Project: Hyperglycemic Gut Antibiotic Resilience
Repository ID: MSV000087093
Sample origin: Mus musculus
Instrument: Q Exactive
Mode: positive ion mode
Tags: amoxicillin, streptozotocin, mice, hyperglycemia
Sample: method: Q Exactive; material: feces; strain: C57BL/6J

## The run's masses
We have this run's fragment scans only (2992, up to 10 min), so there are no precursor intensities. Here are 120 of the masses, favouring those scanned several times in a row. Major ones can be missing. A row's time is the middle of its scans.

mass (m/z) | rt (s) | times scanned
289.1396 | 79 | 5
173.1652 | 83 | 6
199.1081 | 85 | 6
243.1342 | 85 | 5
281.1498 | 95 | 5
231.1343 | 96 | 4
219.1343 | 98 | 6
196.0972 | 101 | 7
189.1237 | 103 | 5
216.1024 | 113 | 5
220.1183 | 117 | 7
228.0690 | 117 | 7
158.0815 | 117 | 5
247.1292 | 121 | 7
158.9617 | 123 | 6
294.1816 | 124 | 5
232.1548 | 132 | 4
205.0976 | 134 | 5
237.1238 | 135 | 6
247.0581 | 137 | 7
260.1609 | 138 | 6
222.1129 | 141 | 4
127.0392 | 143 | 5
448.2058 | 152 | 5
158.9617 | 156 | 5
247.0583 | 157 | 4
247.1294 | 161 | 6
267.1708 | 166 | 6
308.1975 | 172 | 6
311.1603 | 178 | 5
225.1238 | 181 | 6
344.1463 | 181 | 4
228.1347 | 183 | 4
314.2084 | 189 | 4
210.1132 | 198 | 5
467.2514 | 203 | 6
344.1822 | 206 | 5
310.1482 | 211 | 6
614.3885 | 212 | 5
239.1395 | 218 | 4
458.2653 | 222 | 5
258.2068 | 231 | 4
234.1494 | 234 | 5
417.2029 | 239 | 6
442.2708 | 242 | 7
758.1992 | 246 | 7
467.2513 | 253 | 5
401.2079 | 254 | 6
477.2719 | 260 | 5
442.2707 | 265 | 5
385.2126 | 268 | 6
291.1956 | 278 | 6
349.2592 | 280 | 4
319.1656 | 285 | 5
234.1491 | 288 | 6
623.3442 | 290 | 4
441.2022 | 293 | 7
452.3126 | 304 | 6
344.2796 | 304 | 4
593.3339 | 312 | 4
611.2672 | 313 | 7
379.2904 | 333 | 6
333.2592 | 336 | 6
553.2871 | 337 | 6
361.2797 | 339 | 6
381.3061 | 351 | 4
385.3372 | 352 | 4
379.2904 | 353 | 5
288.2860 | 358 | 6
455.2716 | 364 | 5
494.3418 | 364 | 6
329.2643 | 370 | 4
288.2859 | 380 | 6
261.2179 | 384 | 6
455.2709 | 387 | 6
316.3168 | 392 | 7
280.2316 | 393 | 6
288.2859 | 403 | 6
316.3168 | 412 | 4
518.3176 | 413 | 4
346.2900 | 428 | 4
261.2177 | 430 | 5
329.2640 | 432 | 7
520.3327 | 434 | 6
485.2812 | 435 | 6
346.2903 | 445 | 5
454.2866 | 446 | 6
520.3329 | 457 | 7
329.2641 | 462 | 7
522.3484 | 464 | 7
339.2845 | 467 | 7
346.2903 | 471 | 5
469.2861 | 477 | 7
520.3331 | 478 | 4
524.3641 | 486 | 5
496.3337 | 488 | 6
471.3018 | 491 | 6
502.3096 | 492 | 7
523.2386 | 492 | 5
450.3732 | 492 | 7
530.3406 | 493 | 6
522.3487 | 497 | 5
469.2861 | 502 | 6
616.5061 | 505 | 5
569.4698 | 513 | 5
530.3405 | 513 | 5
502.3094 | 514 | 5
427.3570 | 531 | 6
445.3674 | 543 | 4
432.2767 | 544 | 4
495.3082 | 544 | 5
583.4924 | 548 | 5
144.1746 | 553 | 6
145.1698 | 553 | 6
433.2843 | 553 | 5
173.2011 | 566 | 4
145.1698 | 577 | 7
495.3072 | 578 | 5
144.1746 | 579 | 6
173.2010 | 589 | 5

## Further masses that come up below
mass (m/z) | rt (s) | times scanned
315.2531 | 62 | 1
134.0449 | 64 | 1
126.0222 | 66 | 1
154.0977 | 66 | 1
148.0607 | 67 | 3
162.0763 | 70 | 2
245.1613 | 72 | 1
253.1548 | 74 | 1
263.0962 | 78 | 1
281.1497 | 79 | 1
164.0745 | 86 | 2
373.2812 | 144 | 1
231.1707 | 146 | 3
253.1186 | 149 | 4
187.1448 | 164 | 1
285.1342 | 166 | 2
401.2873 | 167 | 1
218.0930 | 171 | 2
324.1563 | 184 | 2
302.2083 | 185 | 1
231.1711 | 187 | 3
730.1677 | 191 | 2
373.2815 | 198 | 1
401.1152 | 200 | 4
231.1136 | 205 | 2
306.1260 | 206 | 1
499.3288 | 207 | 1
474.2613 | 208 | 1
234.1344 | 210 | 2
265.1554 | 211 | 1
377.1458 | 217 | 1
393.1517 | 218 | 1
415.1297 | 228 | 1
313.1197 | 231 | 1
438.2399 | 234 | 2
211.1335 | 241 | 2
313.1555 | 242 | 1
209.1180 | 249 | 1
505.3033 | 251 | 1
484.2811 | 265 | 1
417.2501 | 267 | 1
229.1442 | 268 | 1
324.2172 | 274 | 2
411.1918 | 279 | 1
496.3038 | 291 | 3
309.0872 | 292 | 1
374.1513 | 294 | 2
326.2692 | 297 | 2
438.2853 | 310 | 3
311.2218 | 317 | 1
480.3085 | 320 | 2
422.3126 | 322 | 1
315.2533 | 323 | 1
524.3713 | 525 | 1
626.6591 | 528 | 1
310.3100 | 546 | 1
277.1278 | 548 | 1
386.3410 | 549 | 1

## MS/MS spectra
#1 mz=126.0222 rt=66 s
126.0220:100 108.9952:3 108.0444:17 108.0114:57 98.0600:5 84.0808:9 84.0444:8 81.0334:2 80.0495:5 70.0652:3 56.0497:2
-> Taurine, NCCS(=O)(=O)O; C2H7NO3S, [M+H]+. No standard was run. Likely class: Organic sulfonic acids and derivatives.
Ranked candidates for C2H7NO3S [M+H]+:
96% Taurine, NCCS(=O)(=O)O
4% none of these
Annotated peaks:
m/z 126.0220 C2H8NO3S+ (precursor)
m/z 108.9952 C2H5O3S+
m/z 108.0114 C2H6NO2S+

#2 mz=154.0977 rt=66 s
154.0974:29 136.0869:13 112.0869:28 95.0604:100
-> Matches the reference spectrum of N-Acetylhistamine. Formula C7H11N3O, ion [M+H]+, structure c1(CCN=C(C)O)cnc[nH]1. (Organic acids and derivatives / Carboxylic acids and derivatives).
Annotated peaks:
m/z 154.0974 C7H12N3O+ (precursor)
m/z 136.0869 C7H10N3+
m/z 112.0869 C5H10N3+
m/z 95.0604 C5H7N2+ (*CCc1cnc[nH]1)

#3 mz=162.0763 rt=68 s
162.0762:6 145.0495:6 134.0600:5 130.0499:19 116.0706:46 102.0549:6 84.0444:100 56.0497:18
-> [M+H]+ of Glutamic acid gamma methyl ester (C6H11NO4); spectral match. COC(=O)CCC(N)C(=O)O.
Annotated peaks:
m/z 162.0762 C6H12NO4+ (precursor)
m/z 145.0495 C6H9O4+
m/z 130.0499 C5H8NO3+
m/z 116.0706 C5H10NO2+
m/z 102.0549 C4H8NO2+ (*CCC(N)C(=O)O)
m/z 84.0444 C4H6NO+
m/z 56.0497 C3H6N+

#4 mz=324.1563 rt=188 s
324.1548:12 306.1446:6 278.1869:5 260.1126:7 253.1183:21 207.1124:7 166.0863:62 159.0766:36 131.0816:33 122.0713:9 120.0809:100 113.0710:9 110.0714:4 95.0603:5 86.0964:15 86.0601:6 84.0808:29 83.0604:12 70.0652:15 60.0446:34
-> Likely Ala-Ser-Phe, CC(N)C(=O)NC(CO)C(=O)NC(Cc1ccccc1)C(=O)O or a close isomer (C15H21N3O5, [M+H]+). Likely class: Polypeptides.
Annotated peaks:
m/z 324.1548 C15H22N3O5+ (precursor)
m/z 306.1446 C15H20N3O4+
m/z 253.1183 C12H17N2O4+
m/z 207.1124 C11H15N2O2+
m/z 166.0863 C9H12NO2+
m/z 159.0766 C6H11N2O3+
m/z 131.0816 C5H11N2O2+
m/z 122.0713 C6H8N3+
m/z 120.0809 C8H10N+
m/z 113.0710 C5H9N2O+
m/z 110.0714 C5H8N3+
m/z 95.0603 C5H7N2+
m/z 86.0964 C5H12N+
m/z 86.0601 C4H8NO+
m/z 84.0808 C5H10N+
m/z 83.0604 C4H7N2+
m/z 70.0652 C4H8N+
m/z 60.0446 C2H6NO+

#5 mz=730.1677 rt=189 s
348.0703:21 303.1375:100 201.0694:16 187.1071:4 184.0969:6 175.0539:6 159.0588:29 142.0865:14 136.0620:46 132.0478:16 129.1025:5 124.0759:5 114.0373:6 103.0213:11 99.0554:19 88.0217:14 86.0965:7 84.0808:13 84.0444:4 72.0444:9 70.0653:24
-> [M+H]+ of C23H37N7O14P2S, probably 3'-dephospho-acetyl-coenzyme A, CC(=O)SCCNC(=O)CCNC(=O)C(O)C(C)(C)COP(=O)(O)OP(=O)(O)OCC1OC(n2cnc3c(N)ncnc32)C(O)C1O. Likely class: Fatty Acyls.
Ranked candidates for C23H37N7O14P2S [M+H]+:
73% 3'-dephospho-acetyl-coenzyme A, CC(=O)SCCNC(=O)CCNC(=O)C(O)C(C)(C)COP(=O)(O)OP(=O)(O)OCC1OC(n2cnc3c(N)ncnc32)C(O)C1O
27% none of these
Annotated peaks:
m/z 159.0588 C6H11N2OS+
m/z 142.0865 C7H12NO2+
m/z 136.0620 C5H6N5+ protonated adenine
m/z 132.0478 C5H10NOS+
m/z 129.1025 C6H13N2O+
m/z 124.0759 C7H10NO+
m/z 114.0373 C5H8NS+
m/z 103.0213 C4H7OS+ (*CCSC(C)=O)
m/z 99.0554 C4H7N2O+
m/z 88.0217 C3H6NS+
m/z 86.0965 C5H12N+
m/z 84.0808 C5H10N+
m/z 84.0444 C4H6NO+
m/z 72.0444 C3H6NO+
m/z 70.0653 C4H8N+

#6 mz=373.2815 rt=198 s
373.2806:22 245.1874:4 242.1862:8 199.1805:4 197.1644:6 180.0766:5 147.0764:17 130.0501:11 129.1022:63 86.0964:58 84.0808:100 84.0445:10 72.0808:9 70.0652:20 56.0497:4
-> Tentatively Lys-Ile-Leu, CCC(C)C(NC(=O)C(N)CCCCN)C(=O)NC(CC(C)C)C(=O)O or a related isomer (C18H36N4O4, [M+H]+). Likely class: Polypeptides.
Annotated peaks:
m/z 373.2806 C18H37N4O4+ (precursor)
m/z 242.1862 C12H24N3O2+
m/z 199.1805 C11H23N2O+
m/z 197.1644 C11H21N2O+
m/z 180.0766 C8H10N3O2+
m/z 147.0764 C5H11N2O3+
m/z 130.0501 C5H8NO3+
m/z 129.1022 C6H13N2O+
m/z 86.0964 C5H12N+
m/z 84.0808 C5H10N+
m/z 84.0445 C4H6NO+
m/z 72.0808 C4H10N+
m/z 70.0652 C4H8N+
m/z 56.0497 C3H6N+

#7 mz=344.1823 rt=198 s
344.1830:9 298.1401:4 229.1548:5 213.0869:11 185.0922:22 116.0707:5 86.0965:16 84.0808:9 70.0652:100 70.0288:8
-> Tentatively Asp-Pro-Ile, CCC(C)C(NC(=O)C1CCCN1C(=O)C(N)CC(=O)O)C(=O)O or a related isomer (C15H25N3O6, [M+H]+).
Ranked candidates for C15H25N3O6 [M+H]+:
25% Asp-Pro-Ile, CCC(C)C(NC(=O)C1CCCN1C(=O)C(N)CC(=O)O)C(=O)O
5% Asp-Pro-Leu, CC(C)CC(NC(=O)C1CCCN1C(=O)C(N)CC(=O)O)C(=O)O
4% Asp-Ile-Pro, CCC(C)C(NC(=O)C(N)CC(=O)O)C(=O)N1CCCC1C(=O)O
3% Pro-Asp-Ile, CCC(C)C(NC(=O)C(CC(=O)O)NC(=O)C1CCCN1)C(=O)O
63% none of these
Annotated peaks:
m/z 344.1830 C15H26N3O6+ (precursor)
m/z 298.1401 C13H20N3O5+
m/z 229.1548 C11H21N2O3+
m/z 213.0869 C9H13N2O4+
m/z 185.0922 C8H13N2O3+
m/z 116.0707 C5H10NO2+
m/z 86.0965 C5H12N+
m/z 84.0808 C5H10N+
m/z 70.0652 C4H8N+
m/z 70.0288 C3H4NO+

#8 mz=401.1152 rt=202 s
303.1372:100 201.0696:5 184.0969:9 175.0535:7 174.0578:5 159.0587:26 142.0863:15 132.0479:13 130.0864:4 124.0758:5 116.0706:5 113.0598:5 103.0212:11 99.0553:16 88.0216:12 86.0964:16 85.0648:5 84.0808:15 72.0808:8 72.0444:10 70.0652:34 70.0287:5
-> Tentatively S-acetylphosphopantotheine, CC(=O)SCCNC(=O)CCNC(=O)C(O)C(C)(C)COP(=O)(O)O (C13H25N2O8PS, [M+H]+). Likely class: Carboxylic acids and derivatives.
Ranked candidates for C13H25N2O8PS [M+H]+:
58% S-acetylphosphopantotheine, CC(=O)SCCNC(=O)CCNC(=O)C(O)C(C)(C)COP(=O)(O)O
42% none of these
Annotated peaks:
m/z 303.1372 C13H23N2O4S+
m/z 201.0696 C8H13N2O2S+
m/z 184.0969 C9H14NO3+
m/z 175.0535 C6H11N2O2S+
m/z 174.0578 C7H12NO2S+
m/z 159.0587 C6H11N2OS+
m/z 142.0863 C7H12NO2+
m/z 132.0479 C5H10NOS+
m/z 130.0864 C6H12NO2+
m/z 124.0758 C7H10NO+
m/z 116.0706 C5H10NO2+
m/z 113.0598 C6H9O2+
m/z 103.0212 C4H7OS+
m/z 99.0553 C4H7N2O+
m/z 88.0216 C3H6NS+
m/z 86.0964 C5H12N+
m/z 85.0648 C5H9O+
m/z 84.0808 C5H10N+
m/z 72.0808 C4H10N+
m/z 72.0444 C3H6NO+
m/z 70.0652 C4H8N+
m/z 70.0287 C3H4NO+

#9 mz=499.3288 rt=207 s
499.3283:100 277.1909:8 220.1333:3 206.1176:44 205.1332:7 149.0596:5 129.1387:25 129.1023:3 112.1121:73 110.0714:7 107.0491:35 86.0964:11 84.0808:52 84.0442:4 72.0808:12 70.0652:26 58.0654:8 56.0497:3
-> Tentatively O=C(CCc1ccccc1O)NCCCNCCCCNCCCNC(=O)CCc1ccccc1O or a related isomer (C28H42N4O4, [M+H]+). Likely class: Phenols.
Ranked candidates for C28H42N4O4 [M+H]+:
17% O=C(CCc1ccccc1O)NCCCNCCCCNCCCNC(=O)CCc1ccccc1O
7% NCCCNCCCCN(CCCNC(=O)CCc1ccc(O)cc1)C(=O)CCc1ccc(O)cc1 (in silico)
4% O=C(CCc1ccc(O)cc1)NCCCNCCCCNCCCNC(=O)CCc1ccc(O)cc1
72% none of these
Annotated peaks:
m/z 499.3283 C28H43N4O4+ (precursor)
m/z 277.1909 C16H25N2O2+
m/z 220.1333 C13H18NO2+
m/z 206.1176 C12H16NO2+
m/z 205.1332 C12H17N2O+
m/z 149.0596 C9H9O2+
m/z 129.1387 C7H17N2+
m/z 129.1023 C6H13N2O+
m/z 112.1121 C7H14N+
m/z 110.0714 C5H8N3+
m/z 107.0491 C7H7O+
m/z 86.0964 C5H12N+
m/z 84.0808 C5H10N+
m/z 84.0442 C4H6NO+
m/z 72.0808 C4H10N+
m/z 70.0652 C4H8N+
m/z 58.0654 C3H8N+
m/z 56.0497 C3H6N+

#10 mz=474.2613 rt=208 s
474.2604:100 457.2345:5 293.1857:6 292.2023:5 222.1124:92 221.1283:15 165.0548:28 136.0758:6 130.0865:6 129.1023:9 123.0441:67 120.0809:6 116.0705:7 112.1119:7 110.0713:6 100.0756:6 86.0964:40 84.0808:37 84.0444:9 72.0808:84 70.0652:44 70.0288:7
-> Tentatively NCCCCN(CCCNC(=O)CCc1ccc(O)c(O)c1)C(=O)CCc1ccc(O)c(O)c1 or a related isomer (C25H35N3O6, [M+H]+). Likely class: Phenols.
Ranked candidates for C25H35N3O6 [M+H]+:
31% NCCCCN(CCCNC(=O)CCc1ccc(O)c(O)c1)C(=O)CCc1ccc(O)c(O)c1
14% Di-dihydrocaffeoyl spermidine, O=C(CCc1ccc(O)c(O)c1)NCCCCNCCCNC(=O)CCc1ccc(O)c(O)c1
7% NCCCN(CCCCNC(=O)CCc1ccc(O)c(O)c1)C(=O)CCc1ccc(O)c(O)c1
6% NCCCNCCCCN(C(=O)CCc1ccc(O)c(O)c1)C(=O)CCc1ccc(O)c(O)c1
42% none of these
Annotated peaks:
m/z 474.2604 C25H36N3O6+ (precursor)
m/z 457.2345 C25H33N2O6+
m/z 293.1857 C16H25N2O3+
m/z 292.2023 C16H26N3O2+
m/z 222.1124 C12H16NO3+
m/z 221.1283 C12H17N2O2+
m/z 165.0548 C9H9O3+
m/z 136.0758 C8H10NO+
m/z 130.0865 C6H12NO2+
m/z 129.1023 C6H13N2O+
m/z 123.0441 C7H7O2+
m/z 120.0809 C8H10N+
m/z 116.0705 C5H10NO2+
m/z 112.1119 C7H14N+
m/z 110.0713 C5H8N3+
m/z 100.0756 C5H10NO+
m/z 86.0964 C5H12N+
m/z 84.0808 C5H10N+
m/z 84.0444 C4H6NO+
m/z 72.0808 C4H10N+
m/z 70.0652 C4H8N+
m/z 70.0288 C3H4NO+

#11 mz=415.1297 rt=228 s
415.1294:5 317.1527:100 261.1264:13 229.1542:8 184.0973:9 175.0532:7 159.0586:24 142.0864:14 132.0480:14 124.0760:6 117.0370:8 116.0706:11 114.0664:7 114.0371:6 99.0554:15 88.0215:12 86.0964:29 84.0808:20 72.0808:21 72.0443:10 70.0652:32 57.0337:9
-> [M+H]+ of C14H27N2O8PS, probably CCC(=O)SCCNC(=O)CCNC(=O)C(O)C(C)(C)COP(=O)(O)O. Likely class: Carboxylic acids and derivatives.
Ranked candidates for C14H27N2O8PS [M+H]+:
76% CCC(=O)SCCNC(=O)CCNC(=O)C(O)C(C)(C)COP(=O)(O)O
24% none of these
Annotated peaks:
m/z 415.1294 C14H28N2O8PS+ (precursor)
m/z 317.1527 C14H25N2O4S+ (*CC(C)(C)C(O)C(=O)NCCC(=O)NCCSC(=O)CC)
m/z 261.1264 C11H21N2O3S+
m/z 229.1542 C11H21N2O3+
m/z 184.0973 C9H14NO3+
m/z 175.0532 C6H11N2O2S+
m/z 159.0586 C6H11N2OS+
m/z 142.0864 C7H12NO2+
m/z 132.0480 C5H10NOS+ (*NCCSC(=O)CC)
m/z 124.0760 C7H10NO+
m/z 117.0370 C5H9OS+ (*CCSC(=O)CC)
m/z 116.0706 C5H10NO2+
m/z 114.0371 C5H8NS+
m/z 99.0554 C4H7N2O+
m/z 88.0215 C3H6NS+
m/z 86.0964 C5H12N+
m/z 84.0808 C5H10N+
m/z 72.0808 C4H10N+
m/z 72.0443 C3H6NO+
m/z 70.0652 C4H8N+
m/z 57.0337 C3H5O+

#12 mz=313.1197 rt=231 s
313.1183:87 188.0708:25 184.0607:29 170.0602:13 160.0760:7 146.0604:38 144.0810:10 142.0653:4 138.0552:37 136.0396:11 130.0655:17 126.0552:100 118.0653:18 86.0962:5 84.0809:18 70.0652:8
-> Tentatively Calipyridone C, Cc1cc(O)cc(=O)n1C(Cc1c[nH]c2ccccc12)C(=O)O (C17H16N2O4, [M+H]+).
Ranked candidates for C17H16N2O4 [M+H]+:
51% Calipyridone C, Cc1cc(O)cc(=O)n1C(Cc1c[nH]c2ccccc12)C(=O)O
49% none of these
Annotated peaks:
m/z 313.1183 C17H17N2O4+ (precursor)
m/z 188.0708 C11H10NO2+
m/z 184.0607 C8H10NO4+
m/z 170.0602 C11H8NO+
m/z 160.0760 C10H10NO+
m/z 146.0604 C9H8NO+
m/z 144.0810 C10H10N+
m/z 142.0653 C10H8N+
m/z 138.0552 C7H8NO2+
m/z 136.0396 C7H6NO2+
m/z 130.0655 C9H8N+
m/z 126.0552 C6H8NO2+
m/z 118.0653 C8H8N+
m/z 84.0809 C5H10N+
m/z 70.0652 C4H8N+

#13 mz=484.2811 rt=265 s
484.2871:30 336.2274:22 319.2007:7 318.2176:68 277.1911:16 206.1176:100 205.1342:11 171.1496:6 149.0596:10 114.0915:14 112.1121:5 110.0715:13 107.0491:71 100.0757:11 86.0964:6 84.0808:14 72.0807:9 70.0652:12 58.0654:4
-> Tentatively CC(=O)NCCCCN(CCCNC(=O)CCc1ccc(O)cc1)C(=O)CCc1ccc(O)cc1 (C27H37N3O5, [M+H]+).
Ranked candidates for C27H37N3O5 [M+H]+:
63% CC(=O)NCCCCN(CCCNC(=O)CCc1ccc(O)cc1)C(=O)CCc1ccc(O)cc1
37% none of these
Annotated peaks:
m/z 336.2274 C18H30N3O3+
m/z 319.2007 C18H27N2O3+
m/z 318.2176 C18H28N3O2+
m/z 277.1911 C16H25N2O2+
m/z 206.1176 C12H16NO2+
m/z 205.1342 C12H17N2O+
m/z 171.1496 C9H19N2O+
m/z 149.0596 C9H9O2+
m/z 114.0915 C6H12NO+
m/z 112.1121 C7H14N+
m/z 110.0715 C5H8N3+
m/z 107.0491 C7H7O+
m/z 100.0757 C5H10NO+
m/z 86.0964 C5H12N+
m/z 84.0808 C5H10N+
m/z 72.0807 C4H10N+
m/z 70.0652 C4H8N+
m/z 58.0654 C3H8N+

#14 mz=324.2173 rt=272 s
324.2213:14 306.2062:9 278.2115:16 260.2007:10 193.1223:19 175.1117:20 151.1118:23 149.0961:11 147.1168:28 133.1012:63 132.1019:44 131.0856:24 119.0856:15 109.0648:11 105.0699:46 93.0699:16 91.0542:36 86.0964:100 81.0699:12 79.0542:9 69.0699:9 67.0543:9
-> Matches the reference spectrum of JA-L-Ile. Formula C18H29NO4, ion [M+H]+, structure CCC=CCC1C(=O)CCC1CC(=O)NC(C(=O)O)C(C)CC. No standard was run, so an isomer is possible.
Annotated peaks:
m/z 306.2062 C18H28NO3+
m/z 278.2115 C17H28NO2+
m/z 260.2007 C17H26NO+
m/z 193.1223 C12H17O2+
m/z 175.1117 C12H15O+
m/z 151.1118 C10H15O+
m/z 149.0961 C10H13O+
m/z 147.1168 C11H15+
m/z 133.1012 C10H13+
m/z 132.1019 C6H14NO2+
m/z 131.0856 C10H11+
m/z 119.0856 C9H11+
m/z 109.0648 C7H9O+
m/z 105.0699 C8H9+
m/z 93.0699 C7H9+
m/z 91.0542 C7H7+
m/z 86.0964 C5H12N+
m/z 81.0699 C6H9+
m/z 79.0542 C6H7+
m/z 69.0699 C5H9+
m/z 67.0543 C5H7+

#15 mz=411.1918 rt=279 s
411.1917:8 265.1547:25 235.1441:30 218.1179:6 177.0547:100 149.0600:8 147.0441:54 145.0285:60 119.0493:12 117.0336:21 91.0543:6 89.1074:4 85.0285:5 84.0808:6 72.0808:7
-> [M+H]+ of C23H26N2O5, probably COc1cc(C=CC(=O)NCCCCNC(=O)C=Cc2ccc(O)cc2)ccc1O. Likely class: Cinnamic acids and derivatives.
Ranked candidates for C23H26N2O5 [M+H]+:
73% COc1cc(C=CC(=O)NCCCCNC(=O)C=Cc2ccc(O)cc2)ccc1O
4% Coumaroyl feruloylputrescine, COc1cc(C=CC(=O)N(CCCCN)C(=O)C=Cc2ccc(O)cc2)ccc1O
23% none of these
Annotated peaks:
m/z 411.1917 C23H27N2O5+ (precursor)
m/z 265.1547 C14H21N2O3+
m/z 235.1441 C13H19N2O2+ (*NCCCCNC(=O)C=Cc1ccc(O)cc1)
m/z 218.1179 C13H16NO2+ (*CCCCNC(=O)C=Cc1ccc(O)cc1)
m/z 177.0547 C10H9O3+ feruloyl acylium
m/z 149.0600 C9H9O2+
m/z 147.0441 C9H7O2+ coumaroyl acylium
m/z 145.0285 C9H5O2+
m/z 119.0493 C8H7O+ (*C=Cc1ccc(O)cc1)
m/z 117.0336 C8H5O+
m/z 91.0543 C7H7+ benzyl/tropylium
m/z 89.1074 C4H13N2+
m/z 85.0285 C4H5O2+
m/z 84.0808 C5H10N+
m/z 72.0808 C4H10N+

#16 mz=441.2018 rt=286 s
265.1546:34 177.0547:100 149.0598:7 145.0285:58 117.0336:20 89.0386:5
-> Level 3: C24H28N2O6 | [M+H]+ | Diferuloyl putrescine or isomer | COc1cc(C=CC(=O)NCCCCNC(=O)C=Cc2ccc(O)c(OC)c2)ccc1O. Belongs to Benzenoids > Phenols.
Annotated peaks:
m/z 265.1546 C14H21N2O3+
m/z 177.0547 C10H9O3+
m/z 149.0598 C9H9O2+
m/z 145.0285 C9H5O2+
m/z 117.0336 C8H5O+

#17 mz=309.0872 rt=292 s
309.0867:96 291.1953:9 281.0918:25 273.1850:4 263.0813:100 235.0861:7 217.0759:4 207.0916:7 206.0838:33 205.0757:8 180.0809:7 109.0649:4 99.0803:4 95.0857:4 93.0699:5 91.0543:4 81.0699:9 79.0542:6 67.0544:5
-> [M+H]+ of C17H12N2O4, probably Flazin, O=C(O)c1cc2c([nH]c3ccccc32)c(-c2ccc(CO)o2)n1. Likely class: Harmala alkaloids.
Ranked candidates for C17H12N2O4 [M+H]+:
71% Flazin, O=C(O)c1cc2c([nH]c3ccccc32)c(-c2ccc(CO)o2)n1
29% none of these
Annotated peaks:
m/z 309.0867 C17H13N2O4+ (precursor)
m/z 281.0918 C16H13N2O3+
m/z 263.0813 C16H11N2O2+
m/z 235.0861 C15H11N2O+
m/z 217.0759 C15H9N2+
m/z 207.0916 C14H11N2+
m/z 206.0838 C14H10N2+•
m/z 205.0757 C14H9N2+
m/z 180.0809 C13H10N+
m/z 91.0543 C7H7+
m/z 79.0542 C6H7+
m/z 67.0544 C5H7+

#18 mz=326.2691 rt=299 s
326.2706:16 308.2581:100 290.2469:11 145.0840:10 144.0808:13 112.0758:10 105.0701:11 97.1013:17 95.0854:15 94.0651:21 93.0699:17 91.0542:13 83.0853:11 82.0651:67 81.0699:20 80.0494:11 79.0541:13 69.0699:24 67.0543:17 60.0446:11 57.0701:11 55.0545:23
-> A weak lead: SPB 19:3;O3, C19H35NO3, [M+H]+.
Annotated peaks:
m/z 326.2706 C19H36NO3+ (precursor)
m/z 308.2581 C19H34NO2+
m/z 290.2469 C19H32NO+
m/z 144.0808 C10H10N+
m/z 112.0758 C6H10NO+
m/z 105.0701 C8H9+
m/z 97.1013 C7H13+
m/z 95.0854 C7H11+
m/z 94.0651 C6H8N+
m/z 93.0699 C7H9+
m/z 91.0542 C7H7+
m/z 83.0853 C6H11+
m/z 82.0651 C5H8N+
m/z 81.0699 C6H9+
m/z 80.0494 C5H6N+
m/z 79.0541 C6H7+
m/z 69.0699 C5H9+
m/z 67.0543 C5H7+
m/z 60.0446 C2H6NO+
m/z 57.0701 C4H9+
m/z 55.0545 C4H7+

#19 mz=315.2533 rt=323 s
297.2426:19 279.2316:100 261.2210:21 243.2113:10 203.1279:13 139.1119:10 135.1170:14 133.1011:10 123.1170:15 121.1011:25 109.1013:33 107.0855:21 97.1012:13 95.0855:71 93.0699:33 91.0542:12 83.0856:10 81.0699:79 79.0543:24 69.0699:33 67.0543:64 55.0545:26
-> A weak lead: FA 18:1;O2, C18H34O4, [M+H]+.
Annotated peaks:
m/z 297.2426 C18H33O3+
m/z 279.2316 C18H31O2+
m/z 261.2210 C18H29O+
m/z 243.2113 C18H27+
m/z 203.1279 C10H19O4+
m/z 139.1119 C9H15O+
m/z 135.1170 C10H15+
m/z 133.1011 C10H13+
m/z 123.1170 C9H15+
m/z 121.1011 C9H13+
m/z 109.1013 C8H13+
m/z 107.0855 C8H11+
m/z 97.1012 C7H13+
m/z 95.0855 C7H11+
m/z 93.0699 C7H9+
m/z 91.0542 C7H7+
m/z 83.0856 C6H11+
m/z 81.0699 C6H9+
m/z 79.0543 C6H7+
m/z 69.0699 C5H9+
m/z 67.0543 C5H7+
m/z 55.0545 C4H7+

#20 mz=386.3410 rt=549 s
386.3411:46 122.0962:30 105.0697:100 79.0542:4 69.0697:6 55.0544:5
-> A weak lead: FA 18:1 amide of phenethylamine, C26H43NO, [M+H]+.
Annotated peaks:
m/z 386.3411 C26H44NO+ (precursor)
m/z 122.0962 C8H12N+
m/z 105.0697 C8H9+
m/z 79.0542 C6H7+
m/z 69.0697 C5H9+
m/z 55.0544 C4H7+

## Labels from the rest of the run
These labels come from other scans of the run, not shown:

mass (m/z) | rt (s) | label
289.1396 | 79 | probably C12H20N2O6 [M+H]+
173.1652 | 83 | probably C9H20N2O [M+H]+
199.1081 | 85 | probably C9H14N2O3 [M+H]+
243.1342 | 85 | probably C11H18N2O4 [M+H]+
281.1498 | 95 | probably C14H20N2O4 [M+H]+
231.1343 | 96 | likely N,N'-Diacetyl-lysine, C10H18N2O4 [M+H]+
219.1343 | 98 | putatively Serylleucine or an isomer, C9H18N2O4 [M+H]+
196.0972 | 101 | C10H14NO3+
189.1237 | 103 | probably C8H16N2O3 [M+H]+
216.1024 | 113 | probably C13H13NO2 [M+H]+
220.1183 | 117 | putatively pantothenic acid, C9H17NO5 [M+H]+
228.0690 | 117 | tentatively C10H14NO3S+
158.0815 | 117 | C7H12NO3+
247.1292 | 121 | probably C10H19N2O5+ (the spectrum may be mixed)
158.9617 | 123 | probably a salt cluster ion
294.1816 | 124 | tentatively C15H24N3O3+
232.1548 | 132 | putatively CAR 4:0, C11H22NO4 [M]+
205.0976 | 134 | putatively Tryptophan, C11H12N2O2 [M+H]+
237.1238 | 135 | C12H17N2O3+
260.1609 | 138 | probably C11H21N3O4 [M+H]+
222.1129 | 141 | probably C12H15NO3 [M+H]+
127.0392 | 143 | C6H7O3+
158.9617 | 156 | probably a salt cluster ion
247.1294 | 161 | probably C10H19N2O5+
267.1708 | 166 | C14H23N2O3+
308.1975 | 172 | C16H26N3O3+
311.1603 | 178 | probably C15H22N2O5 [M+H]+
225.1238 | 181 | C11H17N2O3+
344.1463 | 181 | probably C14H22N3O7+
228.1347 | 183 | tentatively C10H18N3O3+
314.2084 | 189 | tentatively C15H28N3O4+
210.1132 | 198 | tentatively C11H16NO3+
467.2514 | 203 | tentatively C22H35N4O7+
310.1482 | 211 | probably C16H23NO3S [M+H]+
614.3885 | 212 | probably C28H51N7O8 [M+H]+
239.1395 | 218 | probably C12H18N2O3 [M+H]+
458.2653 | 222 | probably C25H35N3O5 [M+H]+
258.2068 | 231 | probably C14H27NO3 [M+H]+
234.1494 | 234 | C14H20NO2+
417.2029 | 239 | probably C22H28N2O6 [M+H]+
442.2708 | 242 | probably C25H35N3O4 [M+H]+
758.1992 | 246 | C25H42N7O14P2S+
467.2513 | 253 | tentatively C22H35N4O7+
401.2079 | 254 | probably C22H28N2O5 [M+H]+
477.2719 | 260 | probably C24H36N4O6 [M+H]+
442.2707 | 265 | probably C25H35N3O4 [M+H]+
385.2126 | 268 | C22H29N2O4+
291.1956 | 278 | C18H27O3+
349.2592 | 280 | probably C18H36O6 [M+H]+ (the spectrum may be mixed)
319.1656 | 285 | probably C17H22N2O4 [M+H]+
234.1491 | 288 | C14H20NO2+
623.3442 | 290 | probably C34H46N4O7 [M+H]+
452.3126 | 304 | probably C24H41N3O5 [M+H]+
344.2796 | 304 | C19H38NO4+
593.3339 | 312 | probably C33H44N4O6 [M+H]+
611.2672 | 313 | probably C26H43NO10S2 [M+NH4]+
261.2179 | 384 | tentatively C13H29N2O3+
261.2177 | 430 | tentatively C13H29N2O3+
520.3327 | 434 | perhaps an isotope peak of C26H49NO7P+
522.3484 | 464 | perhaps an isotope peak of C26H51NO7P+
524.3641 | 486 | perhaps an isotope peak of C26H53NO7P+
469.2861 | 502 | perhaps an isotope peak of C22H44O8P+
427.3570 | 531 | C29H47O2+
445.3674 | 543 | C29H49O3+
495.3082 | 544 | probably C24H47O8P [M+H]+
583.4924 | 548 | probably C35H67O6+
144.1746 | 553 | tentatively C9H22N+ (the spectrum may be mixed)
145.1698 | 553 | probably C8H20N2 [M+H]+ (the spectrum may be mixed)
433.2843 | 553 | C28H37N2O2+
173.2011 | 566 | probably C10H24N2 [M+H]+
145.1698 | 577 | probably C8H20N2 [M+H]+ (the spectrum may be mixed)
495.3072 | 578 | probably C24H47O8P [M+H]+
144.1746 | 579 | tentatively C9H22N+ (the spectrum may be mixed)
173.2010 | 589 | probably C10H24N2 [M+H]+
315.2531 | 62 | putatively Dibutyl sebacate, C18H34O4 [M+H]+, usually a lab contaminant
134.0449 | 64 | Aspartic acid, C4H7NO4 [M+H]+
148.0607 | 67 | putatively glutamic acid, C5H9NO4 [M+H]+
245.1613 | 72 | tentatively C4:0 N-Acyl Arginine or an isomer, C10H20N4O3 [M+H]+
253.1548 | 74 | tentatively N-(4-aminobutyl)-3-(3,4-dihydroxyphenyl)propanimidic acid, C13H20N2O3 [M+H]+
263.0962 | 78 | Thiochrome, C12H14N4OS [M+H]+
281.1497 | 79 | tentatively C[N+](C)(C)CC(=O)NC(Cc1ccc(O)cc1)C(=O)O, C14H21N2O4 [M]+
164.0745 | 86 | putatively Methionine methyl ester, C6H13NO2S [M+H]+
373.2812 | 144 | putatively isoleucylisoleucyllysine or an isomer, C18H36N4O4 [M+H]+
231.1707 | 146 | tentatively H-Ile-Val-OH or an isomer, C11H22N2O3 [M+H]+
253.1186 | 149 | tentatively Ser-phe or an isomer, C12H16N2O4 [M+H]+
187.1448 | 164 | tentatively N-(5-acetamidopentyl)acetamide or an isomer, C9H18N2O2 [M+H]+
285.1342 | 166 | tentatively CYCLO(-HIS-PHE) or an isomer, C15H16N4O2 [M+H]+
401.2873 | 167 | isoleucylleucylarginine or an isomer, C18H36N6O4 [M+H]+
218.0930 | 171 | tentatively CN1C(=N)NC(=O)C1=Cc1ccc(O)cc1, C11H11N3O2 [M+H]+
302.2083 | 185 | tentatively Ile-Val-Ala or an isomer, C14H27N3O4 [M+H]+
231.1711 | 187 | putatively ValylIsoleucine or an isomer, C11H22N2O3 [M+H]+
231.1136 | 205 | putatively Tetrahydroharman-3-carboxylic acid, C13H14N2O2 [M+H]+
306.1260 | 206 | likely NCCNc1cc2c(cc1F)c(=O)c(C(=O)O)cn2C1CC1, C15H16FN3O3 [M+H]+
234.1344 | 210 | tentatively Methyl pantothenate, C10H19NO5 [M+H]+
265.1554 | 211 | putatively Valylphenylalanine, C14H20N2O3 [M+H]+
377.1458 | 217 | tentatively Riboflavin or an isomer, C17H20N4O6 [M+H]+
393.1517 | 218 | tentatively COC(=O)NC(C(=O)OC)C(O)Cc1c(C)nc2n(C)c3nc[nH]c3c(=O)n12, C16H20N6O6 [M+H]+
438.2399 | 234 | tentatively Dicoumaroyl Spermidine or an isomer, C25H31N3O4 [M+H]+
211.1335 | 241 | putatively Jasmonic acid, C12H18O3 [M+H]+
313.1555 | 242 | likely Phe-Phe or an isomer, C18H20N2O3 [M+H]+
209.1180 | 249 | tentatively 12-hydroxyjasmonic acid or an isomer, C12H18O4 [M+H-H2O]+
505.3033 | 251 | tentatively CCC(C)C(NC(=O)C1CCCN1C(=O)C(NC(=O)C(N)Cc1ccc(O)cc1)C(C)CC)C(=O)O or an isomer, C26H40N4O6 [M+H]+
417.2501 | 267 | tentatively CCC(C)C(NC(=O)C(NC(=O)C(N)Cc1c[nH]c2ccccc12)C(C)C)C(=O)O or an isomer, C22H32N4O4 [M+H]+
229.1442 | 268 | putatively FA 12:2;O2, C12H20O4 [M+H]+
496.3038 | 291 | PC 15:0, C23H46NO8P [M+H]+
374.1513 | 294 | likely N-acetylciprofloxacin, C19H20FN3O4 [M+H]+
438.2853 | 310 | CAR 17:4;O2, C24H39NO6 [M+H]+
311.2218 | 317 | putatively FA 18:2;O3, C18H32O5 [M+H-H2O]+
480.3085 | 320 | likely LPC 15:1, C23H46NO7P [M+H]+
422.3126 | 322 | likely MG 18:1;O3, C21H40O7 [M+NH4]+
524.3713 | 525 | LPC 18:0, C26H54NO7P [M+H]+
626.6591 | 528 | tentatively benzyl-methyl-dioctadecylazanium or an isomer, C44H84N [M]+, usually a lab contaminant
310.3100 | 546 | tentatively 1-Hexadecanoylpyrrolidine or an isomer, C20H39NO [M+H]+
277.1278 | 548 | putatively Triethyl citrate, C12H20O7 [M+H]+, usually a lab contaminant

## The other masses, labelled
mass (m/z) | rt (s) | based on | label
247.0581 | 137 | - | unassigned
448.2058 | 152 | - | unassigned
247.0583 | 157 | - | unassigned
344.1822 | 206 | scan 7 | tentatively Asp-Pro-Ile or an isomer, C15H25N3O6 [M+H]+
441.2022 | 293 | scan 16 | tentatively Diferuloyl putrescine or an isomer, C24H28N2O6 [M+H]+
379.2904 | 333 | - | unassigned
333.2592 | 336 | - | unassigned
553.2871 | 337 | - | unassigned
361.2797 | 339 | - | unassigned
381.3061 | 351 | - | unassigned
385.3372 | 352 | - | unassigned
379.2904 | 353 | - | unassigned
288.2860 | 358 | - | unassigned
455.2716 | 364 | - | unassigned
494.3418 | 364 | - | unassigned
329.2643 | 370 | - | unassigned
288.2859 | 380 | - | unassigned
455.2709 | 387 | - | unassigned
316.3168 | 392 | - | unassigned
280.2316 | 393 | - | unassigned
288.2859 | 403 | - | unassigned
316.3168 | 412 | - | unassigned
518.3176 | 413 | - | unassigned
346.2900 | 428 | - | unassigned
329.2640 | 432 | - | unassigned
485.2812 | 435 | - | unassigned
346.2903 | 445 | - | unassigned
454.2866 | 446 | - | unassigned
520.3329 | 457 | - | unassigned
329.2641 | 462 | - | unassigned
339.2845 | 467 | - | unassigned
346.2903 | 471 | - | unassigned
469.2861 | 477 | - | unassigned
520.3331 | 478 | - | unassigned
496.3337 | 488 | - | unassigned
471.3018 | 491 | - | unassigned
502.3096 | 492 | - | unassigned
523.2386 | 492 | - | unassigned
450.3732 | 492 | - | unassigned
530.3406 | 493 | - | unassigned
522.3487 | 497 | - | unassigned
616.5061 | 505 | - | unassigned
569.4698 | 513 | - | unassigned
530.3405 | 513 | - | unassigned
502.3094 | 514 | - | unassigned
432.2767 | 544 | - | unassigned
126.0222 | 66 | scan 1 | Taurine, C2H7NO3S [M+H]+
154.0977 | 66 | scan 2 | putatively N-Acetylhistamine, C7H11N3O [M+H]+
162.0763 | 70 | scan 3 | putatively Glutamic acid gamma methyl ester, C6H11NO4 [M+H]+
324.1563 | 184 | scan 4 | likely Ala-Ser-Phe or an isomer, C15H21N3O5 [M+H]+
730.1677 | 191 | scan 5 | likely 3'-dephospho-acetyl-coenzyme A, C23H37N7O14P2S [M+H]+
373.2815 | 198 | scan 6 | tentatively Lys-Ile-Leu or an isomer, C18H36N4O4 [M+H]+
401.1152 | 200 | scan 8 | tentatively S-acetylphosphopantotheine, C13H25N2O8PS [M+H]+
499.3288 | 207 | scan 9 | tentatively O=C(CCc1ccccc1O)NCCCNCCCCNCCCNC(=O)CCc1ccccc1O or an isomer, C28H42N4O4 [M+H]+
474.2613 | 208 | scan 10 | tentatively NCCCCN(CCCNC(=O)CCc1ccc(O)c(O)c1)C(=O)CCc1ccc(O)c(O)c1 or an isomer, C25H35N3O6 [M+H]+
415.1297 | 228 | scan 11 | likely CCC(=O)SCCNC(=O)CCNC(=O)C(O)C(C)(C)COP(=O)(O)O, C14H27N2O8PS [M+H]+
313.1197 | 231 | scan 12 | tentatively Calipyridone C, C17H16N2O4 [M+H]+
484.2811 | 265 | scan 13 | tentatively CC(=O)NCCCCN(CCCNC(=O)CCc1ccc(O)cc1)C(=O)CCc1ccc(O)cc1, C27H37N3O5 [M+H]+
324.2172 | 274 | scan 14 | putatively JA-L-Ile or an isomer, C18H29NO4 [M+H]+
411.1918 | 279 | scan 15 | likely COc1cc(C=CC(=O)NCCCCNC(=O)C=Cc2ccc(O)cc2)ccc1O, C23H26N2O5 [M+H]+
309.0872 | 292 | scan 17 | likely Flazin, C17H12N2O4 [M+H]+
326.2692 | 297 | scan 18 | tentatively SPB 19:3;O3, C19H35NO3 [M+H]+
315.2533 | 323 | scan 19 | tentatively FA 18:1;O2, C18H34O4 [M+H]+
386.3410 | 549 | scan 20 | tentatively FA 18:1 amide of phenethylamine, C26H43NO [M+H]+

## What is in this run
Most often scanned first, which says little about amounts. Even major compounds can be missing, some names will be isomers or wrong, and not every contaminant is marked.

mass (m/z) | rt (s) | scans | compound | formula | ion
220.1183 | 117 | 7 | putatively pantothenic acid | C9H17NO5 | [M+H]+
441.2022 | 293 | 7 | tentatively Diferuloyl putrescine or an isomer | C24H28N2O6 | [M+H]+
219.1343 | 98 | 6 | putatively Serylleucine or an isomer | C9H18N2O4 | [M+H]+
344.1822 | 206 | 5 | tentatively Asp-Pro-Ile or an isomer | C15H25N3O6 | [M+H]+
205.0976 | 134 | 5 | putatively Tryptophan | C11H12N2O2 | [M+H]+
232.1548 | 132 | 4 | putatively CAR 4:0 | C11H22NO4 | [M]+
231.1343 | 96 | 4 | likely N,N'-Diacetyl-lysine | C10H18N2O4 | [M+H]+
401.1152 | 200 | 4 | tentatively S-acetylphosphopantotheine | C13H25N2O8PS | [M+H]+
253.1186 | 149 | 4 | tentatively Ser-phe or an isomer | C12H16N2O4 | [M+H]+
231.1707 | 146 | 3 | tentatively H-Ile-Val-OH or an isomer | C11H22N2O3 | [M+H]+
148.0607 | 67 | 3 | putatively glutamic acid | C5H9NO4 | [M+H]+
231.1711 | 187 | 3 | putatively ValylIsoleucine or an isomer | C11H22N2O3 | [M+H]+
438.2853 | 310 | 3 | CAR 17:4;O2 | C24H39NO6 | [M+H]+
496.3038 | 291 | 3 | PC 15:0 | C23H46NO8P | [M+H]+
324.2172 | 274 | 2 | putatively JA-L-Ile or an isomer | C18H29NO4 | [M+H]+
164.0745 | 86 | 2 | putatively Methionine methyl ester | C6H13NO2S | [M+H]+
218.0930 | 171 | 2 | tentatively CN1C(=N)NC(=O)C1=Cc1ccc(O)cc1 | C11H11N3O2 | [M+H]+
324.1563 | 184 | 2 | likely Ala-Ser-Phe or an isomer | C15H21N3O5 | [M+H]+
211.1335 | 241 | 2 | putatively Jasmonic acid | C12H18O3 | [M+H]+
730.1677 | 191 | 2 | likely 3'-dephospho-acetyl-coenzyme A | C23H37N7O14P2S | [M+H]+
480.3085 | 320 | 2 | likely LPC 15:1 | C23H46NO7P | [M+H]+
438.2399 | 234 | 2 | tentatively Dicoumaroyl Spermidine or an isomer | C25H31N3O4 | [M+H]+
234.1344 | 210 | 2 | tentatively Methyl pantothenate | C10H19NO5 | [M+H]+
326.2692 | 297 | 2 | tentatively SPB 19:3;O3 | C19H35NO3 | [M+H]+
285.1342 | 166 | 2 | tentatively CYCLO(-HIS-PHE) or an isomer | C15H16N4O2 | [M+H]+
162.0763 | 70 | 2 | putatively Glutamic acid gamma methyl ester | C6H11NO4 | [M+H]+
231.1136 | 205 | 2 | putatively Tetrahydroharman-3-carboxylic acid | C13H14N2O2 | [M+H]+
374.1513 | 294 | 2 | likely N-acetylciprofloxacin | C19H20FN3O4 | [M+H]+
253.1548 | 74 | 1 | tentatively N-(4-aminobutyl)-3-(3,4-dihydroxyphenyl)propanimidic acid | C13H20N2O3 | [M+H]+
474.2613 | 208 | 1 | tentatively NCCCCN(CCCNC(=O)CCc1ccc(O)c(O)c1)C(=O)CCc1ccc(O)c(O)c1 or an isomer | C25H35N3O6 | [M+H]+
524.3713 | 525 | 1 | LPC 18:0 | C26H54NO7P | [M+H]+
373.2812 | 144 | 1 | putatively isoleucylisoleucyllysine or an isomer | C18H36N4O4 | [M+H]+
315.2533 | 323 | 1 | tentatively FA 18:1;O2 | C18H34O4 | [M+H]+
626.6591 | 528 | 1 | tentatively benzyl-methyl-dioctadecylazanium or an isomer, usually a lab contaminant | C44H84N | [M]+
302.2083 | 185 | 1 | tentatively Ile-Val-Ala or an isomer | C14H27N3O4 | [M+H]+
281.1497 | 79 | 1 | tentatively C[N+](C)(C)CC(=O)NC(Cc1ccc(O)cc1)C(=O)O | C14H21N2O4 | [M]+
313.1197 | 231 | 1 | tentatively Calipyridone C | C17H16N2O4 | [M+H]+
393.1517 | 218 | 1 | tentatively COC(=O)NC(C(=O)OC)C(O)Cc1c(C)nc2n(C)c3nc[nH]c3c(=O)n12 | C16H20N6O6 | [M+H]+
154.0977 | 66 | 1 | putatively N-Acetylhistamine | C7H11N3O | [M+H]+
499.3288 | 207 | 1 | tentatively O=C(CCc1ccccc1O)NCCCNCCCCNCCCNC(=O)CCc1ccccc1O or an isomer | C28H42N4O4 | [M+H]+
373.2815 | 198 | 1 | tentatively Lys-Ile-Leu or an isomer | C18H36N4O4 | [M+H]+
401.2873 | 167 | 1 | isoleucylleucylarginine or an isomer | C18H36N6O4 | [M+H]+
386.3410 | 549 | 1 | tentatively FA 18:1 amide of phenethylamine | C26H43NO | [M+H]+
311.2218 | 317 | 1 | putatively FA 18:2;O3 | C18H32O5 | [M+H-H2O]+
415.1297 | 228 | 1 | likely CCC(=O)SCCNC(=O)CCNC(=O)C(O)C(C)(C)COP(=O)(O)O | C14H27N2O8PS | [M+H]+
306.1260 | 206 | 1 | likely NCCNc1cc2c(cc1F)c(=O)c(C(=O)O)cn2C1CC1 | C15H16FN3O3 | [M+H]+
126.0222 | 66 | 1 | Taurine | C2H7NO3S | [M+H]+
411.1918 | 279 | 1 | likely COc1cc(C=CC(=O)NCCCCNC(=O)C=Cc2ccc(O)cc2)ccc1O | C23H26N2O5 | [M+H]+
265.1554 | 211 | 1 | putatively Valylphenylalanine | C14H20N2O3 | [M+H]+
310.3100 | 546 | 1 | tentatively 1-Hexadecanoylpyrrolidine or an isomer | C20H39NO | [M+H]+
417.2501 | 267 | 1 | tentatively CCC(C)C(NC(=O)C(NC(=O)C(N)Cc1c[nH]c2ccccc12)C(C)C)C(=O)O or an isomer | C22H32N4O4 | [M+H]+
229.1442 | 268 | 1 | putatively FA 12:2;O2 | C12H20O4 | [M+H]+
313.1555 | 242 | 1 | likely Phe-Phe or an isomer | C18H20N2O3 | [M+H]+
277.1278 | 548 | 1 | putatively Triethyl citrate, usually a lab contaminant | C12H20O7 | [M+H]+
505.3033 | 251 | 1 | tentatively CCC(C)C(NC(=O)C1CCCN1C(=O)C(NC(=O)C(N)Cc1ccc(O)cc1)C(C)CC)C(=O)O or an isomer | C26H40N4O6 | [M+H]+
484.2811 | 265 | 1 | tentatively CC(=O)NCCCCN(CCCNC(=O)CCc1ccc(O)cc1)C(=O)CCc1ccc(O)cc1 | C27H37N3O5 | [M+H]+
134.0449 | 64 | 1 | Aspartic acid | C4H7NO4 | [M+H]+
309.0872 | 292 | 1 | likely Flazin | C17H12N2O4 | [M+H]+
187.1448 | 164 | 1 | tentatively N-(5-acetamidopentyl)acetamide or an isomer | C9H18N2O2 | [M+H]+
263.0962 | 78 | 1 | Thiochrome | C12H14N4OS | [M+H]+
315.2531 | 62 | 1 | putatively Dibutyl sebacate, usually a lab contaminant | C18H34O4 | [M+H]+
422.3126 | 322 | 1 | likely MG 18:1;O3 | C21H40O7 | [M+NH4]+
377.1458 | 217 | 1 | tentatively Riboflavin or an isomer | C17H20N4O6 | [M+H]+
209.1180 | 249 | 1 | tentatively 12-hydroxyjasmonic acid or an isomer | C12H18O4 | [M+H-H2O]+
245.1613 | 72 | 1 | tentatively C4:0 N-Acyl Arginine or an isomer | C10H20N4O3 | [M+H]+